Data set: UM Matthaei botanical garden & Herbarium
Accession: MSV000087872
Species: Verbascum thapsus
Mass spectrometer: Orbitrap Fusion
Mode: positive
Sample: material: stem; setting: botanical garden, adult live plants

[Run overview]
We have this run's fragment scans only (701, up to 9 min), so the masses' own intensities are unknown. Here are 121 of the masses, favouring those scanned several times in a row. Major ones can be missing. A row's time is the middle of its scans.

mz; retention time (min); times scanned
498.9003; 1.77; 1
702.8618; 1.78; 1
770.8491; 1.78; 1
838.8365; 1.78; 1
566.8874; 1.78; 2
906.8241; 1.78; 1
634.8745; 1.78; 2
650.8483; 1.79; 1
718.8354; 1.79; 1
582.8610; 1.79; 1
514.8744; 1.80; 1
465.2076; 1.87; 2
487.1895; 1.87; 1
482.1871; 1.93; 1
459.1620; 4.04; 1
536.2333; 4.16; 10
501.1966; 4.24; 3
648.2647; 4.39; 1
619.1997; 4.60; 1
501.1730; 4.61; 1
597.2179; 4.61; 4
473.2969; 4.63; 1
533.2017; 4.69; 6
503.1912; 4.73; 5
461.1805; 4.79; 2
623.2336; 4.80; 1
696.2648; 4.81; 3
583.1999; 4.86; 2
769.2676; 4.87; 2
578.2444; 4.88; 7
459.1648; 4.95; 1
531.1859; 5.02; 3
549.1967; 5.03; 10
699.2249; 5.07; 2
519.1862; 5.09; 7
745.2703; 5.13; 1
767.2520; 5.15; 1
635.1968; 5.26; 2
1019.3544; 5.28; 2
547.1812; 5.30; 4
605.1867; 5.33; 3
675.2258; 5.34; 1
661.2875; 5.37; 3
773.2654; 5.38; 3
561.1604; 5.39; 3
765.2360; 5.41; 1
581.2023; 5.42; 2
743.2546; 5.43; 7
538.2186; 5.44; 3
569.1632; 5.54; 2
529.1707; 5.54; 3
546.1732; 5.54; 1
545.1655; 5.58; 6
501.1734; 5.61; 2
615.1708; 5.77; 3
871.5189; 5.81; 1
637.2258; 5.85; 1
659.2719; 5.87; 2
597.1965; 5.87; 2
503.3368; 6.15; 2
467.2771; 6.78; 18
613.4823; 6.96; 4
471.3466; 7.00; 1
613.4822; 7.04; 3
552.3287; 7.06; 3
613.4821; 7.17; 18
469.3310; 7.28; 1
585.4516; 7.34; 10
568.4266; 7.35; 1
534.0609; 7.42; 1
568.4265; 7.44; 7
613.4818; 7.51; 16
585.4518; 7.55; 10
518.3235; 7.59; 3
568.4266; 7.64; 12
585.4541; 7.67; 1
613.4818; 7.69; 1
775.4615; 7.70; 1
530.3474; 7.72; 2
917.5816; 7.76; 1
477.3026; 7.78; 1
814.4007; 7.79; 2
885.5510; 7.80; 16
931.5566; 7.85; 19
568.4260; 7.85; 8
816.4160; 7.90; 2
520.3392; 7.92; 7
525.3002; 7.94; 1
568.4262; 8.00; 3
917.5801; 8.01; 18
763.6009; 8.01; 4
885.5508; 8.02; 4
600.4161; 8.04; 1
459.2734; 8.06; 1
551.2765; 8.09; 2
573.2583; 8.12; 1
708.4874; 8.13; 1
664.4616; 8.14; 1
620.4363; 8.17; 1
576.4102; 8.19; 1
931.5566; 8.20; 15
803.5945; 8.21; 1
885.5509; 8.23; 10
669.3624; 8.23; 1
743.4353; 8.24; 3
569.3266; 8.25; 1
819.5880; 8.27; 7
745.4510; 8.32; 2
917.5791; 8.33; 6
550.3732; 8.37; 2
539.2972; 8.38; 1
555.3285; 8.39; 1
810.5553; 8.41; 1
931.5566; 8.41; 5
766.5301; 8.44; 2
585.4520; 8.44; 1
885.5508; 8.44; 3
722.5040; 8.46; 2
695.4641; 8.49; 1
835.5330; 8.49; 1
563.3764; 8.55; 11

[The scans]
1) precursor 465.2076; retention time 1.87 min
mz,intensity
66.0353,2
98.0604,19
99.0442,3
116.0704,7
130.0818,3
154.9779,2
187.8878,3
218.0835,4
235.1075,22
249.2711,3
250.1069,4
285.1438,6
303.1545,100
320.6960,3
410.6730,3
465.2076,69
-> Precursor loses C6H10O5 to 303.1545. [M+H]+ of C19H32N2O11; a weak lead is COC1=C(NC(CCC(N)=O)COC2OC(CO)C(O)C(O)C2O)CC(O)(CO)CC1=O or something close to it. (p = 0.51).
Ranked candidates for C19H32N2O11 [M+H]+: COC1=C(NC(CCC(N)=O)COC2OC(CO)C(O)C(O)C2O)CC(O)(CO)CC1=O (0.38); COC1=C(NC(CCC(N)=O)COC2C(CO)OC(O)C(O)C2O)CC(O)(CO)CC1=O (0.18); COC1=C(NC(CO)CCC(N)=O)CC(CO)(OC2C(CO)OC(O)C(O)C2O)CC1=O (0.03); none of these (0.41)

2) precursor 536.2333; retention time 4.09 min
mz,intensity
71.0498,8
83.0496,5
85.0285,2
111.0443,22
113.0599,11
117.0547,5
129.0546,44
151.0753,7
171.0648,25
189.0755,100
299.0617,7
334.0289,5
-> Likely formula C23H34O13 ([M+NH4]+, ion C23H38NO13+). (p = 1.00)

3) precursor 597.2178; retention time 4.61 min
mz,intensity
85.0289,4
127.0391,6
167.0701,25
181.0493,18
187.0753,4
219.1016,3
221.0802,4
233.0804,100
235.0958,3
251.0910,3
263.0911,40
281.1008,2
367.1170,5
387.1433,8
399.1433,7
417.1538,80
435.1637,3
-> Precursor loses C6H12O6 to 417.1538. [M+H]+ of C28H36O14; a weak lead is COc1cc(C(=O)C2COC(c3cc(OC)c(OC4OC(CO)C(O)C(O)C4O)c(OC)c3)C2CO)cc(OC)c1O or something close to it. (p = 0.52)

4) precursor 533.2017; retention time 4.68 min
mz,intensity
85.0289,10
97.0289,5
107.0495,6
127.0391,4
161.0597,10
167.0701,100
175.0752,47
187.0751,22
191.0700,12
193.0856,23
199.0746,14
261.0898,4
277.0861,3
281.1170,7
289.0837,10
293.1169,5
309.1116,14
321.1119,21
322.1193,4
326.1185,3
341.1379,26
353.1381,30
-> Precursor loses C6H12O6 to 353.1381. [M+H-H2O]+ of C27H34O12; a weak lead is COc1cc(C2Oc3c(OC)cc(C=CCO)cc3C2COC2OC(CO)C(O)C(O)C2O)cc(OC)c1O or something close to it. (p = 0.52)

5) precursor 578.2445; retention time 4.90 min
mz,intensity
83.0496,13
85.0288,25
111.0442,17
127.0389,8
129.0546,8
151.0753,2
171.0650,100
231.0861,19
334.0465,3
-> Likely formula C25H36O14 ([M+NH4]+, ion C25H40NO14+). (p = 0.99)

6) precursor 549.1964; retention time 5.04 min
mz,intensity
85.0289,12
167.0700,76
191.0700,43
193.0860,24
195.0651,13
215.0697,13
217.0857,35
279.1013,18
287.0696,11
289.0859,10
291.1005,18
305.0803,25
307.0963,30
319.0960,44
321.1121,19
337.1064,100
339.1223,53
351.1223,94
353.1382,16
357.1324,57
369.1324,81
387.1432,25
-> Precursor loses C6H10O5 to 387.1432, C6H12O6 to 369.1324. [M+H]+ of C27H32O12; a weak lead is COc1cc(C2Oc3c(OC)cc(C=CC=O)cc3C2COC2OC(CO)C(O)C(O)C2O)cc(OC)c1O or something close to it. (p = 0.51).
Ranked candidates for C27H32O12 [M+H]+: COc1cc(C2Oc3c(OC)cc(C=CC=O)cc3C2COC2OC(CO)C(O)C(O)C2O)cc(OC)c1O (0.29); none of these (0.71)

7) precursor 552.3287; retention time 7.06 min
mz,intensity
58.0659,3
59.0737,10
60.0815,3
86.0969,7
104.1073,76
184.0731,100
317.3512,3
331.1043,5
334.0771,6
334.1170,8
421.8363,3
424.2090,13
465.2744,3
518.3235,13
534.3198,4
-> Tentatively the lipid LPC 18:2;O2 (C26H50NO9P, [M+H]+). (p = 0.88)

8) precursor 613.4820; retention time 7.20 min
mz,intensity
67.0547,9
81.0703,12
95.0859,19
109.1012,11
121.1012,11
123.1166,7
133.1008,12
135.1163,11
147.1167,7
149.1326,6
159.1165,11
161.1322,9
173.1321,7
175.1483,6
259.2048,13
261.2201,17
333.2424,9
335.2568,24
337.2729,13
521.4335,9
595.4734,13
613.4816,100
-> Likely formula C39H64O5 ([M+H]+, ion C39H65O5+). (p = 0.96)

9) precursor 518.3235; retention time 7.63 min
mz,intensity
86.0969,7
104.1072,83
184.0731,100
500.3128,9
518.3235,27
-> [M+H]+ of LPC 18:3, C26H48NO7P (rule-based lipid annotation).

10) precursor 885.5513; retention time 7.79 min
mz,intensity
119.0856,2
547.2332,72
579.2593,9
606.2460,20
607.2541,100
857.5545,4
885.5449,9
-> [M+H]+ of C55H72N4O6; a weak lead is Pheophytin-b, C=Cc1c(C)c2cc3nc(c4c5[nH]c(cc6nc(cc1[nH]2)C(C=O)=C6CC)c(C)c5C(=O)C4C(=O)OC)C(CCC(=O)OCC=C(C)CCCC(C)CCCC(C)CCCC(C)C)C3C or something close to it. (p = 0.67) Likely class: Tetrapyrroles and derivatives.

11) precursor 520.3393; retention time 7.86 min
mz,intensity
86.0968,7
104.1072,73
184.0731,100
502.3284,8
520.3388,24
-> Level 3: LPC 18:2 | C26H50NO7P | [M+H]+.

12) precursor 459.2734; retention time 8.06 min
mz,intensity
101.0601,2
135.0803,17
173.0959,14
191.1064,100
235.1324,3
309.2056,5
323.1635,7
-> [M+H]+ of C27H38O6, probably CCCCOCCOCC(O)COc1ccc(C(C)(C)c2ccc(OCC3CO3)cc2)cc1. (p = 0.71).
Ranked candidates for C27H38O6 [M+H]+: CCCCOCCOCC(O)COc1ccc(C(C)(C)c2ccc(OCC3CO3)cc2)cc1 (0.71); none of these (0.29)

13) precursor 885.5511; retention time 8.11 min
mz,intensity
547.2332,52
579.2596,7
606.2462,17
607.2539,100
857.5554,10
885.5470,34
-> [M+H]+ of C55H72N4O6; a weak lead is Pheophytin-b, C=Cc1c(C)c2cc3nc(c4c5[nH]c(cc6nc(cc1[nH]2)C(C=O)=C6CC)c(C)c5C(=O)C4C(=O)OC)C(CCC(=O)OCC=C(C)CCCC(C)CCCC(C)CCCC(C)C)C3C or something close to it. (p = 0.67)

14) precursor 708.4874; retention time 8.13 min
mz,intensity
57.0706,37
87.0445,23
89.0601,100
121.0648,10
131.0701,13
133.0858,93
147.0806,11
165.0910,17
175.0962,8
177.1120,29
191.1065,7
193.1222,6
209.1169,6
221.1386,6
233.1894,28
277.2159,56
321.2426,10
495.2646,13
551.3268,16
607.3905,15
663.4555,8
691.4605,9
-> [M+NH4]+ of C36H66O12; best candidate, uncertain: Octoxynol-11, CC(C)(C)CC(C)(C)c1ccc(OCCOCCOCCOCCOCCOCCOCCOCCOCCOCCOCCO)cc1. (p = 0.56).
Ranked candidates for C36H66O12 [M+NH4]+: Octoxynol-11, CC(C)(C)CC(C)(C)c1ccc(OCCOCCOCCOCCOCCOCCOCCOCCOCCOCCOCCO)cc1 (0.56); CCCCCCCCc1ccc(OCCOCCOCCOCCOCCOCCOCCOCCOCCOCCOCCO)cc1 (0.08); none of these (0.36)

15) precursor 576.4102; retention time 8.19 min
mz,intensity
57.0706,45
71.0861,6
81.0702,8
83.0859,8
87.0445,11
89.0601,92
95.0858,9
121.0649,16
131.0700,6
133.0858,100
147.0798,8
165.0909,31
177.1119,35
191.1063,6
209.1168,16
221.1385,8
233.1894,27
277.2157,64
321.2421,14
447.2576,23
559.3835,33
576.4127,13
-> Precursor loses NH3 to 559.3835. [M+NH4]+ of C30H54O9; best candidate, uncertain: Anapoe-X-114, CC(C)(C)CC(C)(C)c1ccc(OCCOCCOCCOCCOCCOCCOCCOCCO)cc1. (p = 0.53).
Ranked candidates for C30H54O9 [M+NH4]+: Anapoe-X-114, CC(C)(C)CC(C)(C)c1ccc(OCCOCCOCCOCCOCCOCCOCCOCCO)cc1 (0.53); CCCCCCCCc1ccc(OCCOCCOCCOCCOCCOCCOCCOCCO)cc1 (0.11); none of these (0.36)

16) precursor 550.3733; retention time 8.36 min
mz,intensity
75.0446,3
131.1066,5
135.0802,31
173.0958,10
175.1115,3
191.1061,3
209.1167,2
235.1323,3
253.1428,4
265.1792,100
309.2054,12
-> [M+NH4]+ of C31H48O7; best candidate, uncertain: CCCCOCCOCC(O)COc1ccc(C(C)(C)c2ccc(OCC(O)COCCCC)cc2)cc1. (p = 0.65).
Ranked candidates for C31H48O7 [M+NH4]+: CCCCOCCOCC(O)COc1ccc(C(C)(C)c2ccc(OCC(O)COCCCC)cc2)cc1 (0.65); CC(C)COCCOCC(O)COc1ccc(C(C)(C)c2ccc(OCC(O)COCC(C)C)cc2)cc1 (in silico) (0.03); none of these (0.32)

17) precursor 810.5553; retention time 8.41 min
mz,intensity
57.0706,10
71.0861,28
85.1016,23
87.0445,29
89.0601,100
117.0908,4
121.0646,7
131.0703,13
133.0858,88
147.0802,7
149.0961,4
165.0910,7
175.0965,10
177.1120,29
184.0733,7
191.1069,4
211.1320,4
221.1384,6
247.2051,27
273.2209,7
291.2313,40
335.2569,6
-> [M+NH4]+ of C41H76O14; a weak lead is CCCCCCCCCc1ccc(OCCOCCOCCOCCOCCOCCOCCOCCOCCOCCOCCOCCOCCO)cc1 or something close to it. (p = 0.52).
Ranked candidates for C41H76O14 [M+NH4]+: CCCCCCCCCc1ccc(OCCOCCOCCOCCOCCOCCOCCOCCOCCOCCOCCOCCOCCO)cc1 (0.23); CCCCCCC(C)(C)c1ccc(OCCOCCOCCOCCOCCOCCOCCOCCOCCOCCOCCOCCOCCO)cc1 (0.05); CCC(C)CCC(CC)c1ccc(OCCOCCOCCOCCOCCOCCOCCOCCOCCOCCOCCOCCOCCO)cc1 (0.05); CCCCCC(C)(CC)c1ccc(OCCOCCOCCOCCOCCOCCOCCOCCOCCOCCOCCOCCOCCO)cc1 (0.03); none of these (0.64)

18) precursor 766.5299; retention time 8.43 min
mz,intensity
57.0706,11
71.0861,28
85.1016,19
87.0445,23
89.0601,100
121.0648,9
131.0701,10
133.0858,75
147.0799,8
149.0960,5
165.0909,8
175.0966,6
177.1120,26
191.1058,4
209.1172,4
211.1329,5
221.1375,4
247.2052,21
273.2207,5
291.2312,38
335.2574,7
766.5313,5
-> [M+NH4]+ of C39H72O13; a weak lead is CCCCCCCCCc1ccc(OCCOCCOCCOCCOCCOCCOCCOCCOCCOCCOCCOCCO)cc1 or something close to it. (p = 0.52).
Ranked candidates for C39H72O13 [M+NH4]+: CCCCCCCCCc1ccc(OCCOCCOCCOCCOCCOCCOCCOCCOCCOCCOCCOCCO)cc1 (0.33); CCCCCCC(C)(C)c1ccc(OCCOCCOCCOCCOCCOCCOCCOCCOCCOCCOCCOCCO)cc1 (0.04); none of these (0.63)

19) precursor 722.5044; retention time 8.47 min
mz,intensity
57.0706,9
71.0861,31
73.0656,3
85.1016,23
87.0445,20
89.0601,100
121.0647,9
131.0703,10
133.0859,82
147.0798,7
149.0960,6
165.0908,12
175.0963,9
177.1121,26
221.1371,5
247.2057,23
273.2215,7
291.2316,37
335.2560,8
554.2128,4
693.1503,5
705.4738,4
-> [M+NH4]+ of C37H68O12; a weak lead is CCCCCCCCCc1ccc(OCCOCCOCCOCCOCCOCCOCCOCCOCCOCCOCCO)cc1 or something close to it. (p = 0.53). Likely class: Phenol ethers.
Ranked candidates for C37H68O12 [M+NH4]+: CCCCCCCCCc1ccc(OCCOCCOCCOCCOCCOCCOCCOCCOCCOCCOCCO)cc1 (0.37); CCCCCCC(C)(C)c1ccc(OCCOCCOCCOCCOCCOCCOCCOCCOCCOCCOCCO)cc1 (0.11); CCC(C)CCC(CC)c1ccc(OCCOCCOCCOCCOCCOCCOCCOCCOCCOCCOCCO)cc1 (0.06); none of these (0.46)

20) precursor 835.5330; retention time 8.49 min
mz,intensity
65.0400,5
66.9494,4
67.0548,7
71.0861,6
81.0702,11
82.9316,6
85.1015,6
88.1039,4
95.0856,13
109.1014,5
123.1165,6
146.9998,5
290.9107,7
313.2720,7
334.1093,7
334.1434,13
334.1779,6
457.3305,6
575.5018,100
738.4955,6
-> Tentatively the lipid PI 34:2 (C43H79O13P, [M+H]+). (p = 0.55)

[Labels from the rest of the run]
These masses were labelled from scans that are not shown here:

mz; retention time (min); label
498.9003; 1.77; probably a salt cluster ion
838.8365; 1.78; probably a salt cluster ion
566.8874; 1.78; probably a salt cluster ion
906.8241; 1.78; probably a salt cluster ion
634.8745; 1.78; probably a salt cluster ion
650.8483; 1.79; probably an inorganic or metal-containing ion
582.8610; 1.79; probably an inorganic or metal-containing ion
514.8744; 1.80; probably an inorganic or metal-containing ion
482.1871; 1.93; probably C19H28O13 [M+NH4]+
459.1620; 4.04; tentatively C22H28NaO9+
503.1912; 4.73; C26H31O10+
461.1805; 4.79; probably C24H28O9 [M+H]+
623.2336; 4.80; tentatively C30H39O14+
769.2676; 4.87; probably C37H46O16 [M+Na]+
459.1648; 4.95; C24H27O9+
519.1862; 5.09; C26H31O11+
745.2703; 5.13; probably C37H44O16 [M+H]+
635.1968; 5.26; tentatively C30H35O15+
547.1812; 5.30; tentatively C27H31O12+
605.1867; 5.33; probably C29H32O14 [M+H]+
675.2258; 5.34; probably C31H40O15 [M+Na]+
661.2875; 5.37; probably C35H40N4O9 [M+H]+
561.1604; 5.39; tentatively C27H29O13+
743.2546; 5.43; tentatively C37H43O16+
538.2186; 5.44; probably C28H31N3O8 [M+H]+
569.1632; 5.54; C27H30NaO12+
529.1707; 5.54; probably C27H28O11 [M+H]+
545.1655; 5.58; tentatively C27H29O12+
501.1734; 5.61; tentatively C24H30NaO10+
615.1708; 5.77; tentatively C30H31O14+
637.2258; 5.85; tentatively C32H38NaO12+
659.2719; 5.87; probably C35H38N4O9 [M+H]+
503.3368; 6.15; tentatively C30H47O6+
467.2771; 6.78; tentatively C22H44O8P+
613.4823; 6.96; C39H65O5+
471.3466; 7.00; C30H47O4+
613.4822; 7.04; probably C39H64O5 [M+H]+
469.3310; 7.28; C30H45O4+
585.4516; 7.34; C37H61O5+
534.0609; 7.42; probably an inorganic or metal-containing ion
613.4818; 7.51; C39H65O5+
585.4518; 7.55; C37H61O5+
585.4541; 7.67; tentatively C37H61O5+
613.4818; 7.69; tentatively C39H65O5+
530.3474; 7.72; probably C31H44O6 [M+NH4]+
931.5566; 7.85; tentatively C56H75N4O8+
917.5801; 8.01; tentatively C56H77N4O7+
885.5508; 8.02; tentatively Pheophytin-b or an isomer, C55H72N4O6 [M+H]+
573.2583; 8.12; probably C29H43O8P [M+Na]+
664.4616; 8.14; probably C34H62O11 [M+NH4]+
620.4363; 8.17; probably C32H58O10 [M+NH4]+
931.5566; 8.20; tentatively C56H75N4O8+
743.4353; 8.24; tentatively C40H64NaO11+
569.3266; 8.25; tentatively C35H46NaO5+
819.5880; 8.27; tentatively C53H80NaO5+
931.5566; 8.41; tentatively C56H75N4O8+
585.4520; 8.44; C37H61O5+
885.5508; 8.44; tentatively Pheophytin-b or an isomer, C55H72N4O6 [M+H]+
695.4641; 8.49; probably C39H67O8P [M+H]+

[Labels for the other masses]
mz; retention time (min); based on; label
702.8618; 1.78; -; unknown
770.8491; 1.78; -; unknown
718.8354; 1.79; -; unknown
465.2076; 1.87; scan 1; tentatively COC1=C(NC(CCC(N)=O)COC2OC(CO)C(O)C(O)C2O)CC(O)(CO)CC1=O or an isomer, C19H32N2O11 [M+H]+
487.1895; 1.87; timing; probably [M+Na]+ of the molecule that gives 465.2076 (C19H32N2O11)
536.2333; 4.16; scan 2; probably C23H34O13 [M+NH4]+
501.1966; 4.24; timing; probably [M+H-H2O]+ of the molecule that gives 536.2333 (C23H34O13)
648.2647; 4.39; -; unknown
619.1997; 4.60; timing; probably [M+Na]+ of the molecule that gives 597.2179 (C28H36O14)
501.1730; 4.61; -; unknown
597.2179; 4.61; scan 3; tentatively COc1cc(C(=O)C2COC(c3cc(OC)c(OC4OC(CO)C(O)C(O)C4O)c(OC)c3)C2CO)cc(OC)c1O or an isomer, C28H36O14 [M+H]+
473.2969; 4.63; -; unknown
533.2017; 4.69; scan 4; tentatively COc1cc(C2Oc3c(OC)cc(C=CCO)cc3C2COC2OC(CO)C(O)C(O)C2O)cc(OC)c1O or an isomer, C27H34O12 [M+H-H2O]+
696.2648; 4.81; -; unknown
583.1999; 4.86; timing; probably [M+Na]+ of the molecule that gives 578.2444 (C25H36O14)
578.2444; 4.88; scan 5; probably C25H36O14 [M+NH4]+
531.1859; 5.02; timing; probably [M+H-H2O]+ of the molecule that gives 549.1967 (C27H32O12)
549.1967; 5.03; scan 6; tentatively COc1cc(C2Oc3c(OC)cc(C=CC=O)cc3C2COC2OC(CO)C(O)C(O)C2O)cc(OC)c1O or an isomer, C27H32O12 [M+H]+
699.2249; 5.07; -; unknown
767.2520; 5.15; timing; probably [M+Na]+ of the molecule that gives 745.2703 (C37H44O16)
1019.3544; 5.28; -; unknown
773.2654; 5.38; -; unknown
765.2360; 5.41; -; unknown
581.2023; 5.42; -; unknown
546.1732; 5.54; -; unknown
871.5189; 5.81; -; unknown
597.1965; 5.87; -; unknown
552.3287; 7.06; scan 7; tentatively LPC 18:2;O2, C26H50NO9P [M+H]+
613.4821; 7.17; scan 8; probably C39H64O5 [M+H]+
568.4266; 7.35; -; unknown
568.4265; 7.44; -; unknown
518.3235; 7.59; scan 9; LPC 18:3, C26H48NO7P [M+H]+
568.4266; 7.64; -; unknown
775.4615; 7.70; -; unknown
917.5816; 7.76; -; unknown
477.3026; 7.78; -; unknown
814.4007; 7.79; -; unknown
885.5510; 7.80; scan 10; tentatively Pheophytin-b or an isomer, C55H72N4O6 [M+H]+
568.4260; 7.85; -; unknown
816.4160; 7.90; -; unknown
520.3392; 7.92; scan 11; LPC 18:2, C26H50NO7P [M+H]+
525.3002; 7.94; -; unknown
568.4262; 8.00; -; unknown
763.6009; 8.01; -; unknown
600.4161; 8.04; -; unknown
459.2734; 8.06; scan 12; likely CCCCOCCOCC(O)COc1ccc(C(C)(C)c2ccc(OCC3CO3)cc2)cc1, C27H38O6 [M+H]+, usually a lab contaminant
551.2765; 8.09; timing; probably [M+H]+ of the molecule that gives 573.2583 (C29H43O8P)
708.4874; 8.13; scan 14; tentatively Octoxynol-11, C36H66O12 [M+NH4]+, usually a lab contaminant
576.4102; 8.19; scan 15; tentatively Anapoe-X-114, C30H54O9 [M+NH4]+, usually a lab contaminant
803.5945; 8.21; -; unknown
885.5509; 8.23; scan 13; tentatively Pheophytin-b or an isomer, C55H72N4O6 [M+H]+
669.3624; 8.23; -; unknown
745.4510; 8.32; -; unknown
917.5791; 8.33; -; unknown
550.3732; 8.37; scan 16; tentatively CCCCOCCOCC(O)COc1ccc(C(C)(C)c2ccc(OCC(O)COCCCC)cc2)cc1, C31H48O7 [M+NH4]+, usually a lab contaminant
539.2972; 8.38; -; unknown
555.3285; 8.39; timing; probably [M+Na]+ of the molecule that gives 550.3732 (C31H48O7), usually a lab contaminant
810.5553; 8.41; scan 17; tentatively CCCCCCCCCc1ccc(OCCOCCOCCOCCOCCOCCOCCOCCOCCOCCOCCOCCOCCO)cc1 or an isomer, C41H76O14 [M+NH4]+, usually a lab contaminant
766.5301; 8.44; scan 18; tentatively CCCCCCCCCc1ccc(OCCOCCOCCOCCOCCOCCOCCOCCOCCOCCOCCOCCO)cc1 or an isomer, C39H72O13 [M+NH4]+, usually a lab contaminant
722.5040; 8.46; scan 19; tentatively CCCCCCCCCc1ccc(OCCOCCOCCOCCOCCOCCOCCOCCOCCOCCOCCO)cc1 or an isomer, C37H68O12 [M+NH4]+, usually a lab contaminant
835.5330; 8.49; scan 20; tentatively PI 34:2, C43H79O13P [M+H]+
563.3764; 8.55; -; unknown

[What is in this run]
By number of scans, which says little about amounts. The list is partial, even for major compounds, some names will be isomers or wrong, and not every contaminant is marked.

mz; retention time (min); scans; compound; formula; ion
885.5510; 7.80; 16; tentatively Pheophytin-b or an isomer; C55H72N4O6; [M+H]+
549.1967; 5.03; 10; tentatively COc1cc(C2Oc3c(OC)cc(C=CC=O)cc3C2COC2OC(CO)C(O)C(O)C2O)cc(OC)c1O or an isomer; C27H32O12; [M+H]+
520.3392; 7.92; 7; LPC 18:2; C26H50NO7P; [M+H]+
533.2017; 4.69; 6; tentatively COc1cc(C2Oc3c(OC)cc(C=CCO)cc3C2COC2OC(CO)C(O)C(O)C2O)cc(OC)c1O or an isomer; C27H34O12; [M+H-H2O]+
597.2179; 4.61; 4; tentatively COc1cc(C(=O)C2COC(c3cc(OC)c(OC4OC(CO)C(O)C(O)C4O)c(OC)c3)C2CO)cc(OC)c1O or an isomer; C28H36O14; [M+H]+
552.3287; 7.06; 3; tentatively LPC 18:2;O2; C26H50NO9P; [M+H]+
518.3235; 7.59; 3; LPC 18:3; C26H48NO7P; [M+H]+
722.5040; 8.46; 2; tentatively CCCCCCCCCc1ccc(OCCOCCOCCOCCOCCOCCOCCOCCOCCOCCOCCO)cc1 or an isomer, usually a lab contaminant; C37H68O12; [M+NH4]+
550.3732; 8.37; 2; tentatively CCCCOCCOCC(O)COc1ccc(C(C)(C)c2ccc(OCC(O)COCCCC)cc2)cc1, usually a lab contaminant; C31H48O7; [M+NH4]+
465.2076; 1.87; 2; tentatively COC1=C(NC(CCC(N)=O)COC2OC(CO)C(O)C(O)C2O)CC(O)(CO)CC1=O or an isomer; C19H32N2O11; [M+H]+
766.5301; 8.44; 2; tentatively CCCCCCCCCc1ccc(OCCOCCOCCOCCOCCOCCOCCOCCOCCOCCOCCOCCO)cc1 or an isomer, usually a lab contaminant; C39H72O13; [M+NH4]+
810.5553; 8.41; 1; tentatively CCCCCCCCCc1ccc(OCCOCCOCCOCCOCCOCCOCCOCCOCCOCCOCCOCCOCCO)cc1 or an isomer, usually a lab contaminant; C41H76O14; [M+NH4]+
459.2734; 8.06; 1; likely CCCCOCCOCC(O)COc1ccc(C(C)(C)c2ccc(OCC3CO3)cc2)cc1, usually a lab contaminant; C27H38O6; [M+H]+
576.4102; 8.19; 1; tentatively Anapoe-X-114, usually a lab contaminant; C30H54O9; [M+NH4]+
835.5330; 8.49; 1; tentatively PI 34:2; C43H79O13P; [M+H]+
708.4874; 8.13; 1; tentatively Octoxynol-11, usually a lab contaminant; C36H66O12; [M+NH4]+